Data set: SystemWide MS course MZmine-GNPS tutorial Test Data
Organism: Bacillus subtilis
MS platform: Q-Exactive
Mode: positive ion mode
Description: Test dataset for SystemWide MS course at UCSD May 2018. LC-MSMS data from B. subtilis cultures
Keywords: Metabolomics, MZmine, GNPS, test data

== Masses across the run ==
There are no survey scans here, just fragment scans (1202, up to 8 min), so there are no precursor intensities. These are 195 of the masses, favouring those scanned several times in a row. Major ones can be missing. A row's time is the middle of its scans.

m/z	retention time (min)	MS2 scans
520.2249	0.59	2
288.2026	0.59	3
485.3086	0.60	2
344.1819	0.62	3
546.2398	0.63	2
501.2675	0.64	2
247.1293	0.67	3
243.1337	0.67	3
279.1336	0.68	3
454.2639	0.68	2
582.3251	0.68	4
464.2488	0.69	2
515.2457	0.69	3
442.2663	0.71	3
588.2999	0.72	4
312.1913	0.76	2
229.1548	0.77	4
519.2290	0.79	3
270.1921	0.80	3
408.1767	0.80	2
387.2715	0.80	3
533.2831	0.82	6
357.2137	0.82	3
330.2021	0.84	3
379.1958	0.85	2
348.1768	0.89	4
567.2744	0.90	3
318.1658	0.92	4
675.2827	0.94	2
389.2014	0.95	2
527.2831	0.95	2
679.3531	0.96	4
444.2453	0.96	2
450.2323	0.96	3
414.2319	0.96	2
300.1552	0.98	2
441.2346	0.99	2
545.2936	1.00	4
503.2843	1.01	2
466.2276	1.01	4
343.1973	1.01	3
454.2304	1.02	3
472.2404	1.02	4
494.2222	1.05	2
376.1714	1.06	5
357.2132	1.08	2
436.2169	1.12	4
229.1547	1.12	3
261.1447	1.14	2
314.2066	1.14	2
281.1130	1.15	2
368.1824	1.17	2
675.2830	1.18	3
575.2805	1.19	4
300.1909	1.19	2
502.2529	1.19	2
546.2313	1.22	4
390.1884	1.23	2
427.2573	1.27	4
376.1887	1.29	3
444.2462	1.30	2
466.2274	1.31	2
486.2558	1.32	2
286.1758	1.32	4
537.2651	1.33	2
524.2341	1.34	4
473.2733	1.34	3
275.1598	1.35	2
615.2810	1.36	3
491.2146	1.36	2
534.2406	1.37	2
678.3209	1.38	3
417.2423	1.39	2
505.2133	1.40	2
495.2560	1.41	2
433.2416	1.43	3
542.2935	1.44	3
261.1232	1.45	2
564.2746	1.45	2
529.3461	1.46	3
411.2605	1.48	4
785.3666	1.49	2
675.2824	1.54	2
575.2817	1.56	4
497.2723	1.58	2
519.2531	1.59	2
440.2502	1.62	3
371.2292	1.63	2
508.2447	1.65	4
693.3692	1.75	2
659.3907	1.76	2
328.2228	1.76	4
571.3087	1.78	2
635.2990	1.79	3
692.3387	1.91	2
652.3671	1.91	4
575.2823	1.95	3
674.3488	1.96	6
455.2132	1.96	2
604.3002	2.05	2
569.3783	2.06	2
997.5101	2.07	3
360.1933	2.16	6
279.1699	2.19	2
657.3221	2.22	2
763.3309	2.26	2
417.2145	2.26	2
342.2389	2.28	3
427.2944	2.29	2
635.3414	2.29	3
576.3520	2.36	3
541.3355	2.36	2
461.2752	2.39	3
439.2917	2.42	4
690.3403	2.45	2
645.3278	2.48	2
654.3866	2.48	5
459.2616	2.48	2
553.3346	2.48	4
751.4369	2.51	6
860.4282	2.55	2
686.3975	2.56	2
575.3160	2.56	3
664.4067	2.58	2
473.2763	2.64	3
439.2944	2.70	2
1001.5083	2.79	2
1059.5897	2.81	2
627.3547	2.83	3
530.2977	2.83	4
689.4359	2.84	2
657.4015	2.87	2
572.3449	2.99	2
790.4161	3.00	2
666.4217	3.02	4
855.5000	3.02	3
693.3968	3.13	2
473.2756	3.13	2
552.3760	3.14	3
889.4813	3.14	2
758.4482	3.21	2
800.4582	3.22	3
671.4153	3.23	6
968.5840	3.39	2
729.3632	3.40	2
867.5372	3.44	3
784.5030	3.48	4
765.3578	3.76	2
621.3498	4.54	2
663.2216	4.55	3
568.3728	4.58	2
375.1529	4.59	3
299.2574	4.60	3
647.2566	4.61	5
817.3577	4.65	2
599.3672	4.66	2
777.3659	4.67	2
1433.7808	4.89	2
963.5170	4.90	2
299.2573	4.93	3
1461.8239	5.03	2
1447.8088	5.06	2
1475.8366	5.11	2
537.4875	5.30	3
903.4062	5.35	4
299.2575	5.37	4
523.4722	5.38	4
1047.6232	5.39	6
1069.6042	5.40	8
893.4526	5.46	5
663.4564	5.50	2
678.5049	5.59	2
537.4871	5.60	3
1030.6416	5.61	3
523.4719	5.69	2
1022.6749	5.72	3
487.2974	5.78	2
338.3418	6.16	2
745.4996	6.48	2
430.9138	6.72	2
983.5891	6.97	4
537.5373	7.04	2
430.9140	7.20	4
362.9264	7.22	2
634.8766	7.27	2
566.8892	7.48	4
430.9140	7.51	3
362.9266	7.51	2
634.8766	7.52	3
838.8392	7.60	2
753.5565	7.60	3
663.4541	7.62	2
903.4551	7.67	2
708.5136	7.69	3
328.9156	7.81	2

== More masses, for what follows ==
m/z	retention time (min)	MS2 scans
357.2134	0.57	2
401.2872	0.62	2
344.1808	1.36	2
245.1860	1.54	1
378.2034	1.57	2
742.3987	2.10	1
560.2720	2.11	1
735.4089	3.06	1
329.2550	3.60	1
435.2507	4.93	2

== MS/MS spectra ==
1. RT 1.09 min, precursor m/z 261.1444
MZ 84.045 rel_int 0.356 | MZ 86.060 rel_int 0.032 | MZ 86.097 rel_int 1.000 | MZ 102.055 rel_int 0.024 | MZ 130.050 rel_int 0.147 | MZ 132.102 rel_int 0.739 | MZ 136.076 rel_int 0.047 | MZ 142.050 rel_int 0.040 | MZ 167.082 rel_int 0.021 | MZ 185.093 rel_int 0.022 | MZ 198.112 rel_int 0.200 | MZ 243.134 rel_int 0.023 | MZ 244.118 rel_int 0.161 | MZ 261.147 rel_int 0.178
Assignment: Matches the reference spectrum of gamma-Glutamylleucine. Formula C11H20N2O5, ion [M+H]+, structure CC(C)CC(NC(=O)CCC(N)C(=O)O)C(=O)O. Stereochemistry is not determined.
Peaks: 84.045 C4H6NO+; 86.060 C4H8NO+; 86.097 C5H12N+; 102.055 C4H8NO2+; 130.050 C5H8NO3+; 132.102 C6H14NO2+; 142.050 C6H8NO3+; 198.112 C10H16NO3+; 243.134 C11H19N2O4+; 244.118 C11H18NO5+; 261.147 C11H21N2O5+ precursor

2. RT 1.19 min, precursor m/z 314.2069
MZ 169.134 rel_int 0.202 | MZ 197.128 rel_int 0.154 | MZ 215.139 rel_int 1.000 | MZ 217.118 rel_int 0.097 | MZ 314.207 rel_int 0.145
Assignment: [M+H]+ of C15H27N3O4; probably Val-Pro-Val, CC(C)C(N)C(=O)N1CCCC1C(=O)NC(C(=O)O)C(C)C or a near isomer.
Peaks: 169.134 C9H17N2O+; 197.128 C10H17N2O2+; 215.139 C10H19N2O3+; 217.118 C9H17N2O4+; 314.207 C15H28N3O4+ precursor

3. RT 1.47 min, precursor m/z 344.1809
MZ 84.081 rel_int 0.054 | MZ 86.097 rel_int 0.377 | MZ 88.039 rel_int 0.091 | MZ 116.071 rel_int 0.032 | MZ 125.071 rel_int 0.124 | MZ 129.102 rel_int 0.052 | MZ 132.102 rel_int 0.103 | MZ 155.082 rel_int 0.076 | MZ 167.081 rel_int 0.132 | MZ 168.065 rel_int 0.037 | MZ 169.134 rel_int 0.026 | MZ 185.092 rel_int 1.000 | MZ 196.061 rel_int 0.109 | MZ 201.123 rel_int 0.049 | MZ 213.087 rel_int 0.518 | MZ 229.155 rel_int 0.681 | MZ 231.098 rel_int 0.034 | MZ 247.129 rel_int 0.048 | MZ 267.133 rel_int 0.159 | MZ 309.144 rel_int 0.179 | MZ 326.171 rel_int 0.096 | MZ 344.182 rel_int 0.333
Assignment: Tentatively Asp-Pro-Ile, CCC(C)C(NC(=O)C1CCCN1C(=O)C(N)CC(=O)O)C(=O)O or a related isomer (C15H25N3O6, [M+H]+).
Peaks: 84.081 C5H10N+; 86.097 C5H12N+; 88.039 C3H6NO2+; 125.071 C6H9N2O+; 129.102 C6H13N2O+; 132.102 C6H14NO2+; 155.082 C7H11N2O2+; 167.081 C8H11N2O2+; 185.092 C8H13N2O3+; 196.061 C9H10NO4+; 201.123 C9H17N2O3+; 213.087 C9H13N2O4+; 229.155 C11H21N2O3+; 247.129 C10H19N2O5+; 267.133 C13H19N2O4+; 309.144 C15H21N2O5+; 326.171 C15H24N3O5+; 344.182 C15H26N3O6+ precursor
Structure candidates for C15H25N3O6 [M+H]+, most likely first: Asp-Pro-Ile, CCC(C)C(NC(=O)C1CCCN1C(=O)C(N)CC(=O)O)C(=O)O: 0.34; Asp-Pro-Leu, CC(C)CC(NC(=O)C1CCCN1C(=O)C(N)CC(=O)O)C(=O)O: 0.16; something else: 0.50

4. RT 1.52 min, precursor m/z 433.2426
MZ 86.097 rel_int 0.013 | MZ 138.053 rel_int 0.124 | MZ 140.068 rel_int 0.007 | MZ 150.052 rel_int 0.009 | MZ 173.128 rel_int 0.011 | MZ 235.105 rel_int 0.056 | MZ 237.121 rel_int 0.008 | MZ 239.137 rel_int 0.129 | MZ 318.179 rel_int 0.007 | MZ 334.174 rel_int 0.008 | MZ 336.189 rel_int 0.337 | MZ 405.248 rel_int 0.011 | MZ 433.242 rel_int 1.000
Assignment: Tentatively CC(C)C(N)C(=O)NC(C(=O)N1CCCC1C(=O)N1CCCC1C(=O)O)C(C)C or a related isomer (C20H34N4O5, [M+Na]+).
Peaks: 138.053 C5H9NNaO2+; 235.105 C10H16N2NaO3+; 239.137 C10H20N2NaO3+; 336.189 C15H27N3NaO4+; 433.242 C20H34N4NaO5+ precursor

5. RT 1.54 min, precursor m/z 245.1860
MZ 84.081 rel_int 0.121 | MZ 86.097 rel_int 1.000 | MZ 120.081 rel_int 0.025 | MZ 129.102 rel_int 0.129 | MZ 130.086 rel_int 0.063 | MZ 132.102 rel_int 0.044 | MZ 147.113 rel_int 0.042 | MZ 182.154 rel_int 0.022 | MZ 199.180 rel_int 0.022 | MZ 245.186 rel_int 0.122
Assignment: Tentatively Leucylleucine, CC(C)CC(N)C(=O)NC(CC(C)C)C(=O)O or a related isomer (C12H24N2O3, [M+H]+).
Peaks: 84.081 C5H10N+; 86.097 C5H12N+; 129.102 C6H13N2O+; 130.086 C6H12NO2+; 132.102 C6H14NO2+; 147.113 C6H15N2O2+; 245.186 C12H25N2O3+ precursor
Structure candidates for C12H24N2O3 [M+H]+, most likely first: Leucylleucine, CC(C)CC(N)C(=O)NC(CC(C)C)C(=O)O: 0.12; Isoleucylisoleucine, CCC(C)C(N)C(=O)NC(C(=O)O)C(C)CC: 0.06; H-Leu-Ile-OH, CCC(C)C(NC(=O)C(N)CC(C)C)C(=O)O: 0.06; H-Ile-Leu-OH, CCC(C)C(N)C(=O)NC(CC(C)C)C(=O)O: 0.03; something else: 0.73

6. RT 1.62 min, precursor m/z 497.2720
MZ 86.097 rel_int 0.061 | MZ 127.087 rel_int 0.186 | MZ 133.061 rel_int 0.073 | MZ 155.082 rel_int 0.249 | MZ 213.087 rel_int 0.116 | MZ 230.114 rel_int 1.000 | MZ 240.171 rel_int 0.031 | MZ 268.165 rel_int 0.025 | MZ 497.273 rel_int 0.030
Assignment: Tentatively CCC(C)C(NC(=O)C1CCCN1C(=O)CN)C(=O)N1CCCC1C(=O)NC(CC(N)=O)C(=O)O or a related isomer (C22H36N6O7, [M+H]+).
Peaks: 86.097 C5H12N+; 127.087 C6H11N2O+; 133.061 C4H9N2O3+; 155.082 C7H11N2O2+; 213.087 C9H13N2O4+; 230.114 C9H16N3O4+; 497.273 C22H37N6O7+ precursor

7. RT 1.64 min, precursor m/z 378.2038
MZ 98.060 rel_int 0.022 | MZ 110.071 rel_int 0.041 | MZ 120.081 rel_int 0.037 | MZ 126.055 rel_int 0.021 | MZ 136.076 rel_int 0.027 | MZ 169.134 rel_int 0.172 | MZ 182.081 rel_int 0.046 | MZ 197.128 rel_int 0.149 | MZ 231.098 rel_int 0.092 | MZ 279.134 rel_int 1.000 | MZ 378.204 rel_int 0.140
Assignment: Tentatively Val-Pro-Tyr, CC(C)C(N)C(=O)N1CCCC1C(=O)NC(Cc1ccc(O)cc1)C(=O)O or a related isomer (C19H27N3O5, [M+H]+).
Peaks: 110.071 C5H8N3+; 169.134 C9H17N2O+; 182.081 C9H12NO3+; 197.128 C10H17N2O2+; 231.098 C9H15N2O5+; 279.134 C14H19N2O4+; 378.204 C19H28N3O5+ precursor

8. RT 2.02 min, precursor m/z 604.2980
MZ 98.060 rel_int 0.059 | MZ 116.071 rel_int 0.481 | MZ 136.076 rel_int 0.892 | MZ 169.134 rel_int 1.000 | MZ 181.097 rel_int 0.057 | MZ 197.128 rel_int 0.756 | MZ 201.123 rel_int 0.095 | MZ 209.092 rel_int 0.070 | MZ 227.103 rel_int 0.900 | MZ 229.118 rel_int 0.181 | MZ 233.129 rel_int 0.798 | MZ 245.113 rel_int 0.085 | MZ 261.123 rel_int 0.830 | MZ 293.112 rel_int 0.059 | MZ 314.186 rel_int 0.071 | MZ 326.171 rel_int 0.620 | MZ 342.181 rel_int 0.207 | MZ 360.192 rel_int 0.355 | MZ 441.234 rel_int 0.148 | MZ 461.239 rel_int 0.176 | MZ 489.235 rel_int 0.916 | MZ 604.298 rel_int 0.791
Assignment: [M+H]+ of C29H41N5O9; probably beta-casochemotide-1, CC(C)C(NC(=O)C1CCCN1C(=O)C(N)Cc1ccc(O)cc1)C(=O)NC(CCC(=O)O)C(=O)N1CCCC1C(=O)O or a near isomer.
Peaks: 98.060 C5H8NO+; 116.071 C5H10NO2+; 136.076 C8H10NO+; 169.134 C9H17N2O+; 181.097 C9H13N2O2+; 197.128 C10H17N2O2+; 201.123 C9H17N2O3+; 209.092 C10H13N2O3+; 227.103 C10H15N2O4+; 229.118 C10H17N2O4+; 233.129 C13H17N2O2+; 245.113 C10H17N2O5+; 261.123 C14H17N2O3+; 293.112 C14H17N2O5+; 314.186 C18H24N3O2+; 326.171 C15H24N3O5+; 342.181 C19H24N3O3+; 360.192 C19H26N3O4+; 441.234 C20H33N4O7+; 461.239 C23H33N4O6+; 489.235 C24H33N4O7+; 604.298 C29H42N5O9+ precursor

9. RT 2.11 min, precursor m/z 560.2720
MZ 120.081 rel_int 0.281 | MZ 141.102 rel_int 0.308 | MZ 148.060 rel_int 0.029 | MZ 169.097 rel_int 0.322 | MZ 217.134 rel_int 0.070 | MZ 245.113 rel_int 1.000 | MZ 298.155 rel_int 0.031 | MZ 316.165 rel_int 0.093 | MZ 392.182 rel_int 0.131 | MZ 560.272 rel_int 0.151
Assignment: [M+H]+ of C27H37N5O8; probably CC(N)C(=O)N1CCCC1C(=O)NC(Cc1ccccc1)C(=O)N1CCCC1C(=O)NC(CCC(=O)O)C(=O)O or a near isomer.
Peaks: 120.081 C8H10N+; 141.102 C7H13N2O+; 169.097 C8H13N2O2+; 217.134 C13H17N2O+; 245.113 C10H17N2O5+; 316.165 C17H22N3O3+; 392.182 C19H26N3O6+; 560.272 C27H38N5O8+ precursor

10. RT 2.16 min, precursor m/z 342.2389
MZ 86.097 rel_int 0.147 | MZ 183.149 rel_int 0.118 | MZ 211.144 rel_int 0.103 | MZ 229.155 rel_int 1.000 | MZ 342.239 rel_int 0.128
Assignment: [M+H]+, C17H31N3O4, CCC(C)C(N)C(=O)N1CCCC1C(=O)NC(C(=O)O)C(C)CC, diprotin A [level 2] No standard was run, so an isomer is possible.
Peaks: 86.097 C5H12N+; 183.149 C10H19N2O+; 211.144 C11H19N2O2+; 229.155 C11H21N2O3+; 342.239 C17H32N3O4+ precursor

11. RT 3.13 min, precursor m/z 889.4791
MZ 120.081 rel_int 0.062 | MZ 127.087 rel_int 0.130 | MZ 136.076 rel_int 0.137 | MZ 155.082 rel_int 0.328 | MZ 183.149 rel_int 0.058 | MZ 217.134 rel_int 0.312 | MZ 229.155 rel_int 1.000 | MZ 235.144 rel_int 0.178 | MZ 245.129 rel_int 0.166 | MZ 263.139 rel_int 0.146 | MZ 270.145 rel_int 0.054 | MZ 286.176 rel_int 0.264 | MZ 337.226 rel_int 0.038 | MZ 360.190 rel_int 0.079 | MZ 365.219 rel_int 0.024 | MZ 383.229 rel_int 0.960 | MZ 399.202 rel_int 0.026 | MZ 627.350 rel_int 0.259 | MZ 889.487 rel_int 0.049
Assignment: Tentatively CCC(C)C(NC(=O)C1CCCN1C(=O)CNC(=O)C1CCCN1C(=O)C(Cc1ccccc1)NC(=O)C1CCCN1C(=O)C(Cc1ccc(O)cc1)NC(=O)C(N)C(C)C)C(=O)O or a related isomer (C46H64N8O10, [M+H]+).
Peaks: 120.081 C8H10N+; 127.087 C6H11N2O+; 136.076 C8H10NO+; 155.082 C7H11N2O2+; 183.149 C10H19N2O+; 217.134 C13H17N2O+; 229.155 C11H21N2O3+; 235.144 C13H19N2O2+; 245.129 C14H17N2O2+; 263.139 C14H19N2O3+; 270.145 C12H20N3O4+; 286.176 C13H24N3O4+; 627.350 C32H47N6O7+; 889.487 C46H65N8O10+ precursor
Structure candidates for C46H64N8O10 [M+H]+, most likely first: CCC(C)C(NC(=O)C1CCCN1C(=O)CNC(=O)C1CCCN1C(=O)C(Cc1ccccc1)NC(=O)C1CCCN1C(=O)C(Cc1ccc(O)cc1)NC(=O)C(N)C(C)C)C(=O)O: 0.37; CCC(C)C(NC(=O)C1CCCN1C(=O)CNC(=O)C1CCCN1C(=O)C(Cc1ccccc1)NC(=O)C1CCCN1C(=O)C(NC(=O)C(N)Cc1ccc(O)cc1)C(C)C)C(=O)O (in silico): 0.03; something else: 0.60

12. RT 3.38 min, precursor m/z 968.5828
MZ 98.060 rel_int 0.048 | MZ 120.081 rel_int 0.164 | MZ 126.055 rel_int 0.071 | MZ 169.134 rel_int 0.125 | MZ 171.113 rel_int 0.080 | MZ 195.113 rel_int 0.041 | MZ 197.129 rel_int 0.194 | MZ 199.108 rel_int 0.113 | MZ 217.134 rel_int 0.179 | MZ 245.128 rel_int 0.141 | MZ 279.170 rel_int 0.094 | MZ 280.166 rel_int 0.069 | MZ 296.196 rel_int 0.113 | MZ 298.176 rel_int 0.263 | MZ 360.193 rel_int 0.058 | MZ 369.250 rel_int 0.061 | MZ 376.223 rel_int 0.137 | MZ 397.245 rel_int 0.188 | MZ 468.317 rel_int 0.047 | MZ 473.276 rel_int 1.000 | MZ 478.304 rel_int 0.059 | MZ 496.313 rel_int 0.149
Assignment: Tentatively CC(C)CC(NC(=O)C(Cc1ccccc1)NC(=O)C1CCCN1C(=O)C1CCCN1C(=O)C(NC(=O)C(NC(=O)C(NC(=O)C1CCCN1C(=O)C(N)C(C)O)C(C)C)C(C)C)C(C)C)C(=O)O or a related isomer (C49H77N9O11, [M+H]+).
Peaks: 98.060 C5H8NO+; 120.081 C8H10N+; 126.055 C6H8NO2+; 169.134 C9H17N2O+; 171.113 C8H15N2O2+; 195.113 C10H15N2O2+; 197.129 C10H17N2O2+; 199.108 C9H15N2O3+; 217.134 C13H17N2O+; 245.128 C14H17N2O2+; 279.170 C15H23N2O3+; 280.166 C14H22N3O3+; 296.196 C15H26N3O3+; 298.176 C14H24N3O4+
Structure candidates for C49H77N9O11 [M+H]+, most likely first: CC(C)CC(NC(=O)C(Cc1ccccc1)NC(=O)C1CCCN1C(=O)C1CCCN1C(=O)C(NC(=O)C(NC(=O)C(NC(=O)C1CCCN1C(=O)C(N)C(C)O)C(C)C)C(C)C)C(C)C)C(=O)O: 0.29; something else: 0.71

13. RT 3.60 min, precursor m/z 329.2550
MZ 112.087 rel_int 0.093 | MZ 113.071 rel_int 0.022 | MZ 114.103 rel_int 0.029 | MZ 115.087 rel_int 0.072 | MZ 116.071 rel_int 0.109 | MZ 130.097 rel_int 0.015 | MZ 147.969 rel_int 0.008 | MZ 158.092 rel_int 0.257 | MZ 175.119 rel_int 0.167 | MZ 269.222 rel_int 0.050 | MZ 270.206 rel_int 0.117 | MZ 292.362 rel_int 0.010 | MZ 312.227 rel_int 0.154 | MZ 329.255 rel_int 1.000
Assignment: [M+H]+, C16H32N4O3, CCCCCCCCCC(=O)NC(CCCN=C(N)N)C(=O)O, C10:0 N-Acyl Arginine [level 2].
Peaks: 112.087 C5H10N3+; 113.071 C5H9N2O+; 114.103 C5H12N3+; 115.087 C5H11N2O+; 116.071 C5H10NO2+; 130.097 C5H12N3O+; 158.092 C6H12N3O2+; 175.119 C6H15N4O2+; 269.222 C15H29N2O2+; 270.206 C15H28NO3+; 312.227 C16H30N3O3+; 329.255 C16H33N4O3+ precursor

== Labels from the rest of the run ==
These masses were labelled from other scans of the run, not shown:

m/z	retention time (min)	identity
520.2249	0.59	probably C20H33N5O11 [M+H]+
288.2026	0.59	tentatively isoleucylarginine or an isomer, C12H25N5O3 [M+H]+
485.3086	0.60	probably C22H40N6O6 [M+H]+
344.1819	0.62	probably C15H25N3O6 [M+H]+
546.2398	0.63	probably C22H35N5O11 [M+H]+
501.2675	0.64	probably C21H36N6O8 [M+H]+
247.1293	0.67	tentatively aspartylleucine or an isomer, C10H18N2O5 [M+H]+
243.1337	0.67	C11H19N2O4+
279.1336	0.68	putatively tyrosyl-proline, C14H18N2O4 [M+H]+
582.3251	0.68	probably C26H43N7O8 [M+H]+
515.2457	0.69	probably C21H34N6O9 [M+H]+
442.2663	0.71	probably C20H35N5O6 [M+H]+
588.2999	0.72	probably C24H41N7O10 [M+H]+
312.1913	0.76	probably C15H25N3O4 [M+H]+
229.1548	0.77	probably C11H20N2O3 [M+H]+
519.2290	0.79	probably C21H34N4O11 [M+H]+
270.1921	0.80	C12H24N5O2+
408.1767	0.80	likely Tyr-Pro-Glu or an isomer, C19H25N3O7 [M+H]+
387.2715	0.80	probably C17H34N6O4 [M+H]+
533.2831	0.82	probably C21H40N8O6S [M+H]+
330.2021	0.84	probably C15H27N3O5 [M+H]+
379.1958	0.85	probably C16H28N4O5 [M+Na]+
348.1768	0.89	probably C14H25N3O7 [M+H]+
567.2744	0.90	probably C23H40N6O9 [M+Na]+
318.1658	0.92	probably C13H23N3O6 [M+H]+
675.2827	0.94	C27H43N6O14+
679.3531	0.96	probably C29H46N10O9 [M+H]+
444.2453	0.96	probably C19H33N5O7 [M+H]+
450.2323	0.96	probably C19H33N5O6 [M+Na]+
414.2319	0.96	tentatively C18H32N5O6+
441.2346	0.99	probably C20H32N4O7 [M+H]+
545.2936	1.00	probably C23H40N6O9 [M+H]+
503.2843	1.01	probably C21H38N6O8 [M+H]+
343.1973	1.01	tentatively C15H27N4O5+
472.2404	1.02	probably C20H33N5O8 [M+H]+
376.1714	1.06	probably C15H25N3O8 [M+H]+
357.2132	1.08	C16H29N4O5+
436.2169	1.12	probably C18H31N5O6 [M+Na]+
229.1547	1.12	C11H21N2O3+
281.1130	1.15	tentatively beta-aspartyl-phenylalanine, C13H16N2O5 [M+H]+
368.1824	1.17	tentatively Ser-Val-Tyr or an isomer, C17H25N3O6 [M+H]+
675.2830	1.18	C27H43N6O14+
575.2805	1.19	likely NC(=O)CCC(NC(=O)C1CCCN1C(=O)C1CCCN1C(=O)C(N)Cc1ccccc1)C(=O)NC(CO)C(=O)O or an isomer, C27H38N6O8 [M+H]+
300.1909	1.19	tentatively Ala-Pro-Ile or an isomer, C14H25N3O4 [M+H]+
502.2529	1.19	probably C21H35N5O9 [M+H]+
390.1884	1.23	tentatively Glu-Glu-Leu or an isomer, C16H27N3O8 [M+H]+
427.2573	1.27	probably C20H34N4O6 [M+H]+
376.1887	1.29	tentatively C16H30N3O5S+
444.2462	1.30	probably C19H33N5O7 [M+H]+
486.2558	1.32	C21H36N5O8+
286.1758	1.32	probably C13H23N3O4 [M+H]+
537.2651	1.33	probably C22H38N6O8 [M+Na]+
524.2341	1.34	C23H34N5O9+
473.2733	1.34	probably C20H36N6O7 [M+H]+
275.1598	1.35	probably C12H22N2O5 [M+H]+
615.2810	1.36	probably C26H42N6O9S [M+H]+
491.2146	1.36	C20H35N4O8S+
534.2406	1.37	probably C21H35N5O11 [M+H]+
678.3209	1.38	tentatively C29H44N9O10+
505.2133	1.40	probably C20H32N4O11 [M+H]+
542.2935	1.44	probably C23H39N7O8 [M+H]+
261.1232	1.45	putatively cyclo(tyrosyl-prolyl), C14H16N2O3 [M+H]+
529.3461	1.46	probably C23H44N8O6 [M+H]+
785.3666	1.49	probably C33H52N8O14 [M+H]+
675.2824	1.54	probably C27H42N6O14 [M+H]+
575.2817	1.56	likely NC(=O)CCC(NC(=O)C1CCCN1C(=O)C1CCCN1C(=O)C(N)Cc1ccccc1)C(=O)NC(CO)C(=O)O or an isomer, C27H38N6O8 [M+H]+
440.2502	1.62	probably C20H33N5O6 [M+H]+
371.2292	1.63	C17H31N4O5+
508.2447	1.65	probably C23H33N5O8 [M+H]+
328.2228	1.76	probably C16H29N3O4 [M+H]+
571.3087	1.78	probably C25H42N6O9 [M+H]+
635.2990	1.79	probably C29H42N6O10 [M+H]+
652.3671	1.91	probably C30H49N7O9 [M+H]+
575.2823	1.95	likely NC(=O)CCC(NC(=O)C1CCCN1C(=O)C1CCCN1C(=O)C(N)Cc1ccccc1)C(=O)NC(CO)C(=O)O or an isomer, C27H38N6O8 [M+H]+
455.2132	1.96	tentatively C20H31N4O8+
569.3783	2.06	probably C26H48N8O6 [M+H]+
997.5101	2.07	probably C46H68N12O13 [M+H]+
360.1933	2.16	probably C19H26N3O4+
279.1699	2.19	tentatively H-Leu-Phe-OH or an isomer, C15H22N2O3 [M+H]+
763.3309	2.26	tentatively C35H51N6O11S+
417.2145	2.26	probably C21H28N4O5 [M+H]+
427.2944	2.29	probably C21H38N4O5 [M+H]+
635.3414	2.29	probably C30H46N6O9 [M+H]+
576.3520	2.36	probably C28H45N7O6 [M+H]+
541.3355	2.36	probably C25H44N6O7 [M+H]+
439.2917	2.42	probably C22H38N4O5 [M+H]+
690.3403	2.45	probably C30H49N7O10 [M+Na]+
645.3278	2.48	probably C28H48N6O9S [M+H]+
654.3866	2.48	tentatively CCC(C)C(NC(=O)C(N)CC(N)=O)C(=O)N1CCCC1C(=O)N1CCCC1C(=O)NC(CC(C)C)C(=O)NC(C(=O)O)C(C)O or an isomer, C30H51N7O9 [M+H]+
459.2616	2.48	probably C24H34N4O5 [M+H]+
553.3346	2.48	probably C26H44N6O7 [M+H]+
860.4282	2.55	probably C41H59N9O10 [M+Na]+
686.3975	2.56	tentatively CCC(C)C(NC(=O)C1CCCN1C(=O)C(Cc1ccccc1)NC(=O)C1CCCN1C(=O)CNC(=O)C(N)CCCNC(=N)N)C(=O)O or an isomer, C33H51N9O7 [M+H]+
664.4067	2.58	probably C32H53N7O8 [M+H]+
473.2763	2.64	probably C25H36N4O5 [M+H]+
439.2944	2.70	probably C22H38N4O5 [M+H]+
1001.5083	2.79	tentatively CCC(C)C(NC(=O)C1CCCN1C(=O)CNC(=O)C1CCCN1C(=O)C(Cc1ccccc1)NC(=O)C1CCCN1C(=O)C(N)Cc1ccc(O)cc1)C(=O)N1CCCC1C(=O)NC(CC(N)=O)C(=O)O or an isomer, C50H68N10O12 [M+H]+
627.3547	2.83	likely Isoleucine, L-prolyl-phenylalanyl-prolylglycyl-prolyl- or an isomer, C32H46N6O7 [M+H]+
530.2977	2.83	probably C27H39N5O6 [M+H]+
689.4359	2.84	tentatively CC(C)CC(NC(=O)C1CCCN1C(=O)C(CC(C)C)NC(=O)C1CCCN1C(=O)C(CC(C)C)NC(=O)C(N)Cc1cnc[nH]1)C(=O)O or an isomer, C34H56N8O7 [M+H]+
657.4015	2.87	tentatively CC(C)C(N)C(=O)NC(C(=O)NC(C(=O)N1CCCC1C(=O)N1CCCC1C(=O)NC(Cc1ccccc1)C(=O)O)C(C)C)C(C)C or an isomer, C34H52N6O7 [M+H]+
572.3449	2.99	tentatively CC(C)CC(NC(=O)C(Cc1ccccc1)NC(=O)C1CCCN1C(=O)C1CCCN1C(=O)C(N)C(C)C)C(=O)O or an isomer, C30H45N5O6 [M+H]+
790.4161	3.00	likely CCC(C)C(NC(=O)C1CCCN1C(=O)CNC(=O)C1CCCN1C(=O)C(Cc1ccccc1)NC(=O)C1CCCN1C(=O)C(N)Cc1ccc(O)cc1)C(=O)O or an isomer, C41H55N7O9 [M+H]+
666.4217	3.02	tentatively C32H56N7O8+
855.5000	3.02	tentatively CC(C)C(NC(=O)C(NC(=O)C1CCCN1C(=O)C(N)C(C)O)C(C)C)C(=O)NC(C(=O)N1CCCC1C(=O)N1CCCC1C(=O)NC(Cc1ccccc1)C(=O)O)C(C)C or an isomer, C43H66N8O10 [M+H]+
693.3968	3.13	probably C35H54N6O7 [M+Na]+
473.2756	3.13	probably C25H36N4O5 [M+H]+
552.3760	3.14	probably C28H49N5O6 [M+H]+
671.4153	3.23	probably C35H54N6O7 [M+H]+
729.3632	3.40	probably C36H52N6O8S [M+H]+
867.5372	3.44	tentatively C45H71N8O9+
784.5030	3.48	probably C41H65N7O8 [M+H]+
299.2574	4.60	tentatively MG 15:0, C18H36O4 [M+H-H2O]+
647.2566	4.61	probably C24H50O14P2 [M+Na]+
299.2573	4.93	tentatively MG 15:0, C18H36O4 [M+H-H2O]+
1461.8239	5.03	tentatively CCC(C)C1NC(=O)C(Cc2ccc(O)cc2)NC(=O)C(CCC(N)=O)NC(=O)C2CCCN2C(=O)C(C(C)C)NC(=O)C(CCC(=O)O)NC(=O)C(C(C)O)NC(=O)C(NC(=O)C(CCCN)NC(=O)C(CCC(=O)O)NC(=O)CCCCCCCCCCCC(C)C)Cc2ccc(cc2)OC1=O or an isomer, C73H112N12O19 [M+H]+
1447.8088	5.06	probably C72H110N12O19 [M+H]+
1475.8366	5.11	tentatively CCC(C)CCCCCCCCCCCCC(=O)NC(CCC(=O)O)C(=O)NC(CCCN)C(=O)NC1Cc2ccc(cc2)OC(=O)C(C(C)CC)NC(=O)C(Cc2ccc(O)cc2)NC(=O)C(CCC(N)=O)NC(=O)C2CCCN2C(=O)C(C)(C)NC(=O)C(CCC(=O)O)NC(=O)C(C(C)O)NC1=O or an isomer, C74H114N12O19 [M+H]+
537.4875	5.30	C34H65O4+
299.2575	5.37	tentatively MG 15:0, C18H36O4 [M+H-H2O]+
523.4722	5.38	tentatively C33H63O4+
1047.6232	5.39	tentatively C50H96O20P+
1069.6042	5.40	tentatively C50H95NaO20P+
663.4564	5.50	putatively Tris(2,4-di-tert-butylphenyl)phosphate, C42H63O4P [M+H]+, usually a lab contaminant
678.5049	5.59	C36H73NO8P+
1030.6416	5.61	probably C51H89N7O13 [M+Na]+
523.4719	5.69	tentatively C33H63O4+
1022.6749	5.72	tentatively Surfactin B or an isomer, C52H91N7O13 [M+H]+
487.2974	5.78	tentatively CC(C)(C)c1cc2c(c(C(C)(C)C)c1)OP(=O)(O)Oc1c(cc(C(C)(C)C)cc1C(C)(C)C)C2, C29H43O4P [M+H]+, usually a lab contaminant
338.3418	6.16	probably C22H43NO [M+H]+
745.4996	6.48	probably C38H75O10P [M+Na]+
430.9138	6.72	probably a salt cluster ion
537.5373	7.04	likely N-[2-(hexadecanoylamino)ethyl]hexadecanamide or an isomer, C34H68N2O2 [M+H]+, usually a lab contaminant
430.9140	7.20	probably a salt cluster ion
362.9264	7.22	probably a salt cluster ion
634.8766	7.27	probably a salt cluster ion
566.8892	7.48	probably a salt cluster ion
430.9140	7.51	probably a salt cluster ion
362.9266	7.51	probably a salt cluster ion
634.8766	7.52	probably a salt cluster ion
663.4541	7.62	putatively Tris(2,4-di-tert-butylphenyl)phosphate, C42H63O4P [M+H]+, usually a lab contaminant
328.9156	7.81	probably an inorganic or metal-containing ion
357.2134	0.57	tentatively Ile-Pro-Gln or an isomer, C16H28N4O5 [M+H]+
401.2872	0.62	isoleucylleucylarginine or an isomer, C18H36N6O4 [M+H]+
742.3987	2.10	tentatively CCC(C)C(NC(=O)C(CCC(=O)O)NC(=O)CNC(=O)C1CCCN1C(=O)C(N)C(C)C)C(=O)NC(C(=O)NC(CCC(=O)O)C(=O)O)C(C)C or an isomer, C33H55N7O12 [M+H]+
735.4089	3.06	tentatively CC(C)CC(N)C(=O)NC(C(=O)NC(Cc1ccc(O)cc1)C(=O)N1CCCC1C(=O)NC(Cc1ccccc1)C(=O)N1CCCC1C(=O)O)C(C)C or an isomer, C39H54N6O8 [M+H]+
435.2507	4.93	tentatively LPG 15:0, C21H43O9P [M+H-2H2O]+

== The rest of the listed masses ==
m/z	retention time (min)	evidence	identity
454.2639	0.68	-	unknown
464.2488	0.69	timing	probably [M+Na]+ of the molecule that gives 442.2663 (C20H35N5O6)
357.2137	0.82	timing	probably [M+H]+ of the molecule that gives 379.1958 (C16H28N4O5)
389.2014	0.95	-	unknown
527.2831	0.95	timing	probably [M+H-H2O]+ of the molecule that gives 545.2936 (C23H40N6O9)
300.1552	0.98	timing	probably [M+H-H2O]+ of the molecule that gives 318.1658 (C13H23N3O6)
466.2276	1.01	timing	probably [M+Na]+ of the molecule that gives 444.2453 (C19H33N5O7)
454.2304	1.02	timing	probably [M+H-H2O]+ of the molecule that gives 472.2404 (C20H33N5O8)
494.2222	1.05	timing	probably [M+Na]+ of the molecule that gives 472.2404 (C20H33N5O8)
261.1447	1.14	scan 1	putatively gamma-Glutamylleucine or an isomer, C11H20N2O5 [M+H]+
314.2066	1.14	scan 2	likely Val-Pro-Val or an isomer, C15H27N3O4 [M+H]+
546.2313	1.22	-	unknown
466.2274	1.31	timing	probably [M+Na]+ of the molecule that gives 444.2462 (C19H33N5O7)
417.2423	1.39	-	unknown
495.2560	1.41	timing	probably [M+Na]+ of the molecule that gives 473.2733 (C20H36N6O7)
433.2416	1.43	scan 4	tentatively CC(C)C(N)C(=O)NC(C(=O)N1CCCC1C(=O)N1CCCC1C(=O)O)C(C)C or an isomer, C20H34N4O5 [M+Na]+
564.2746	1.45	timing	probably [M+Na]+ of the molecule that gives 542.2935 (C23H39N7O8)
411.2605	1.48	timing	probably [M+H]+ of the molecule that gives 433.2416 (C20H34N4O5)
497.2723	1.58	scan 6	tentatively CCC(C)C(NC(=O)C1CCCN1C(=O)CN)C(=O)N1CCCC1C(=O)NC(CC(N)=O)C(=O)O or an isomer, C22H36N6O7 [M+H]+
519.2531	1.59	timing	probably [M+Na]+ of the molecule that gives 497.2723 (C22H36N6O7)
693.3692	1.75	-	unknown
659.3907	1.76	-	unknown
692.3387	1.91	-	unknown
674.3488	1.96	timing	probably [M+Na]+ of the molecule that gives 652.3671 (C30H49N7O9)
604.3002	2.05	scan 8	likely beta-casochemotide-1 or an isomer, C29H41N5O9 [M+H]+
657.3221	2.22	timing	probably [M+Na]+ of the molecule that gives 635.3414 (C30H46N6O9)
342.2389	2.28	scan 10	putatively diprotin A or an isomer, C17H31N3O4 [M+H]+
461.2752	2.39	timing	probably [M+Na]+ of the molecule that gives 439.2917 (C22H38N4O5)
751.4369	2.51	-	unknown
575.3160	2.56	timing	probably [M+Na]+ of the molecule that gives 553.3346 (C26H44N6O7)
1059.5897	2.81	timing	probably [2M+H]+ of the molecule that gives 530.2977 (C27H39N5O6)
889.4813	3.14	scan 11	tentatively CCC(C)C(NC(=O)C1CCCN1C(=O)CNC(=O)C1CCCN1C(=O)C(Cc1ccccc1)NC(=O)C1CCCN1C(=O)C(Cc1ccc(O)cc1)NC(=O)C(N)C(C)C)C(=O)O or an isomer, C46H64N8O10 [M+H]+
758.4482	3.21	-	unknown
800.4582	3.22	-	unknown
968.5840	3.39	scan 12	tentatively CC(C)CC(NC(=O)C(Cc1ccccc1)NC(=O)C1CCCN1C(=O)C1CCCN1C(=O)C(NC(=O)C(NC(=O)C(NC(=O)C1CCCN1C(=O)C(N)C(C)O)C(C)C)C(C)C)C(C)C)C(=O)O or an isomer, C49H77N9O11 [M+H]+
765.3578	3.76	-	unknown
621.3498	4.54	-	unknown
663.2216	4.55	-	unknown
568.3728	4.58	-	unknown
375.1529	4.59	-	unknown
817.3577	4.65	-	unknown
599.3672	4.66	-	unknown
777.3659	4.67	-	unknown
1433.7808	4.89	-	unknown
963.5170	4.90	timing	probably [2M+Na]+ of the molecule that gives 435.2507 (tentatively LPG 15:0)
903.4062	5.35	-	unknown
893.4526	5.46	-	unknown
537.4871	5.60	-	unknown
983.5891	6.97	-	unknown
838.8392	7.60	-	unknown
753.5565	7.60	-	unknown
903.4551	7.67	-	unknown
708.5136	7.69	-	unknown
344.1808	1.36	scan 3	tentatively Asp-Pro-Ile or an isomer, C15H25N3O6 [M+H]+
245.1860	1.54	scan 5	tentatively Leucylleucine or an isomer, C12H24N2O3 [M+H]+
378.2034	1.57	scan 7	tentatively Val-Pro-Tyr or an isomer, C19H27N3O5 [M+H]+
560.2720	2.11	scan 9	likely CC(N)C(=O)N1CCCC1C(=O)NC(Cc1ccccc1)C(=O)N1CCCC1C(=O)NC(CCC(=O)O)C(=O)O or an isomer, C27H37N5O8 [M+H]+
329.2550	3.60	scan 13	putatively C10:0 N-Acyl Arginine, C16H32N4O3 [M+H]+

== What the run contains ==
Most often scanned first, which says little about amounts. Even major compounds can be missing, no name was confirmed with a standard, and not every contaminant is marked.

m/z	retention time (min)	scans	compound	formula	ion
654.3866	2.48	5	tentatively CCC(C)C(NC(=O)C(N)CC(N)=O)C(=O)N1CCCC1C(=O)N1CCCC1C(=O)NC(CC(C)C)C(=O)NC(C(=O)O)C(C)O or an isomer	C30H51N7O9	[M+H]+
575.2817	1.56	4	likely NC(=O)CCC(NC(=O)C1CCCN1C(=O)C1CCCN1C(=O)C(N)Cc1ccccc1)C(=O)NC(CO)C(=O)O or an isomer	C27H38N6O8	[M+H]+
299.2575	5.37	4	tentatively MG 15:0	C18H36O4	[M+H-H2O]+
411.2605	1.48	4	tentatively CC(C)C(N)C(=O)NC(C(=O)N1CCCC1C(=O)N1CCCC1C(=O)O)C(C)C or an isomer	C20H34N4O5	probably [M+H]+
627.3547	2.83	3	likely Isoleucine, L-prolyl-phenylalanyl-prolylglycyl-prolyl- or an isomer	C32H46N6O7	[M+H]+
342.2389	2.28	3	putatively diprotin A or an isomer	C17H31N3O4	[M+H]+
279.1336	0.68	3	putatively tyrosyl-proline	C14H18N2O4	[M+H]+
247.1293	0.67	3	tentatively aspartylleucine or an isomer	C10H18N2O5	[M+H]+
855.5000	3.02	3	tentatively CC(C)C(NC(=O)C(NC(=O)C1CCCN1C(=O)C(N)C(C)O)C(C)C)C(=O)NC(C(=O)N1CCCC1C(=O)N1CCCC1C(=O)NC(Cc1ccccc1)C(=O)O)C(C)C or an isomer	C43H66N8O10	[M+H]+
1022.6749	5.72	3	tentatively Surfactin B or an isomer	C52H91N7O13	[M+H]+
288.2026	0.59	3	tentatively isoleucylarginine or an isomer	C12H25N5O3	[M+H]+
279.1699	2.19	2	tentatively H-Leu-Phe-OH or an isomer	C15H22N2O3	[M+H]+
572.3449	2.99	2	tentatively CC(C)CC(NC(=O)C(Cc1ccccc1)NC(=O)C1CCCN1C(=O)C1CCCN1C(=O)C(N)C(C)C)C(=O)O or an isomer	C30H45N5O6	[M+H]+
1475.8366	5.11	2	tentatively CCC(C)CCCCCCCCCCCCC(=O)NC(CCC(=O)O)C(=O)NC(CCCN)C(=O)NC1Cc2ccc(cc2)OC(=O)C(C(C)CC)NC(=O)C(Cc2ccc(O)cc2)NC(=O)C(CCC(N)=O)NC(=O)C2CCCN2C(=O)C(C)(C)NC(=O)C(CCC(=O)O)NC(=O)C(C(C)O)NC1=O or an isomer	C74H114N12O19	[M+H]+
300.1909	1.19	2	tentatively Ala-Pro-Ile or an isomer	C14H25N3O4	[M+H]+
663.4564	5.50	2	putatively Tris(2,4-di-tert-butylphenyl)phosphate, usually a lab contaminant	C42H63O4P	[M+H]+
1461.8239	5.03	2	tentatively CCC(C)C1NC(=O)C(Cc2ccc(O)cc2)NC(=O)C(CCC(N)=O)NC(=O)C2CCCN2C(=O)C(C(C)C)NC(=O)C(CCC(=O)O)NC(=O)C(C(C)O)NC(=O)C(NC(=O)C(CCCN)NC(=O)C(CCC(=O)O)NC(=O)CCCCCCCCCCCC(C)C)Cc2ccc(cc2)OC1=O or an isomer	C73H112N12O19	[M+H]+
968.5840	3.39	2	tentatively CC(C)CC(NC(=O)C(Cc1ccccc1)NC(=O)C1CCCN1C(=O)C1CCCN1C(=O)C(NC(=O)C(NC(=O)C(NC(=O)C1CCCN1C(=O)C(N)C(C)O)C(C)C)C(C)C)C(C)C)C(=O)O or an isomer	C49H77N9O11	[M+H]+
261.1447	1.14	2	putatively gamma-Glutamylleucine or an isomer	C11H20N2O5	[M+H]+
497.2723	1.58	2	tentatively CCC(C)C(NC(=O)C1CCCN1C(=O)CN)C(=O)N1CCCC1C(=O)NC(CC(N)=O)C(=O)O or an isomer	C22H36N6O7	[M+H]+
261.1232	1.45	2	putatively cyclo(tyrosyl-prolyl)	C14H16N2O3	[M+H]+
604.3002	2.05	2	likely beta-casochemotide-1 or an isomer	C29H41N5O9	[M+H]+
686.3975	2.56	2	tentatively CCC(C)C(NC(=O)C1CCCN1C(=O)C(Cc1ccccc1)NC(=O)C1CCCN1C(=O)CNC(=O)C(N)CCCNC(=N)N)C(=O)O or an isomer	C33H51N9O7	[M+H]+
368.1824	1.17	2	tentatively Ser-Val-Tyr or an isomer	C17H25N3O6	[M+H]+
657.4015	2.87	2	tentatively CC(C)C(N)C(=O)NC(C(=O)NC(C(=O)N1CCCC1C(=O)N1CCCC1C(=O)NC(Cc1ccccc1)C(=O)O)C(C)C)C(C)C or an isomer	C34H52N6O7	[M+H]+
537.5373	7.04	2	likely N-[2-(hexadecanoylamino)ethyl]hexadecanamide or an isomer, usually a lab contaminant	C34H68N2O2	[M+H]+
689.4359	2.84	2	tentatively CC(C)CC(NC(=O)C1CCCN1C(=O)C(CC(C)C)NC(=O)C1CCCN1C(=O)C(CC(C)C)NC(=O)C(N)Cc1cnc[nH]1)C(=O)O or an isomer	C34H56N8O7	[M+H]+
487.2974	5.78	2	tentatively CC(C)(C)c1cc2c(c(C(C)(C)C)c1)OP(=O)(O)Oc1c(cc(C(C)(C)C)cc1C(C)(C)C)C2, usually a lab contaminant	C29H43O4P	[M+H]+
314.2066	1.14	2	likely Val-Pro-Val or an isomer	C15H27N3O4	[M+H]+
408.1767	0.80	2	likely Tyr-Pro-Glu or an isomer	C19H25N3O7	[M+H]+
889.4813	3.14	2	tentatively CCC(C)C(NC(=O)C1CCCN1C(=O)CNC(=O)C1CCCN1C(=O)C(Cc1ccccc1)NC(=O)C1CCCN1C(=O)C(Cc1ccc(O)cc1)NC(=O)C(N)C(C)C)C(=O)O or an isomer	C46H64N8O10	[M+H]+
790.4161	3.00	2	likely CCC(C)C(NC(=O)C1CCCN1C(=O)CNC(=O)C1CCCN1C(=O)C(Cc1ccccc1)NC(=O)C1CCCN1C(=O)C(N)Cc1ccc(O)cc1)C(=O)O or an isomer	C41H55N7O9	[M+H]+
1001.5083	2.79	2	tentatively CCC(C)C(NC(=O)C1CCCN1C(=O)CNC(=O)C1CCCN1C(=O)C(Cc1ccccc1)NC(=O)C1CCCN1C(=O)C(N)Cc1ccc(O)cc1)C(=O)N1CCCC1C(=O)NC(CC(N)=O)C(=O)O or an isomer	C50H68N10O12	[M+H]+
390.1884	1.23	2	tentatively Glu-Glu-Leu or an isomer	C16H27N3O8	[M+H]+
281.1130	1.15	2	tentatively beta-aspartyl-phenylalanine	C13H16N2O5	[M+H]+
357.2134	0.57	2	tentatively Ile-Pro-Gln or an isomer	C16H28N4O5	[M+H]+
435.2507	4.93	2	tentatively LPG 15:0	C21H43O9P	[M+H-2H2O]+
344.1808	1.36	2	tentatively Asp-Pro-Ile or an isomer	C15H25N3O6	[M+H]+
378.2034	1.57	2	tentatively Val-Pro-Tyr or an isomer	C19H27N3O5	[M+H]+
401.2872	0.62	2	isoleucylleucylarginine or an isomer	C18H36N6O4	[M+H]+
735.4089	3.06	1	tentatively CC(C)CC(N)C(=O)NC(C(=O)NC(Cc1ccc(O)cc1)C(=O)N1CCCC1C(=O)NC(Cc1ccccc1)C(=O)N1CCCC1C(=O)O)C(C)C or an isomer	C39H54N6O8	[M+H]+
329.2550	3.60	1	putatively C10:0 N-Acyl Arginine	C16H32N4O3	[M+H]+
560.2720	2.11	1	likely CC(N)C(=O)N1CCCC1C(=O)NC(Cc1ccccc1)C(=O)N1CCCC1C(=O)NC(CCC(=O)O)C(=O)O or an isomer	C27H37N5O8	[M+H]+
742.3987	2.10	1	tentatively CCC(C)C(NC(=O)C(CCC(=O)O)NC(=O)CNC(=O)C1CCCN1C(=O)C(N)C(C)C)C(=O)NC(C(=O)NC(CCC(=O)O)C(=O)O)C(C)C or an isomer	C33H55N7O12	[M+H]+
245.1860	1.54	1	tentatively Leucylleucine or an isomer	C12H24N2O3	[M+H]+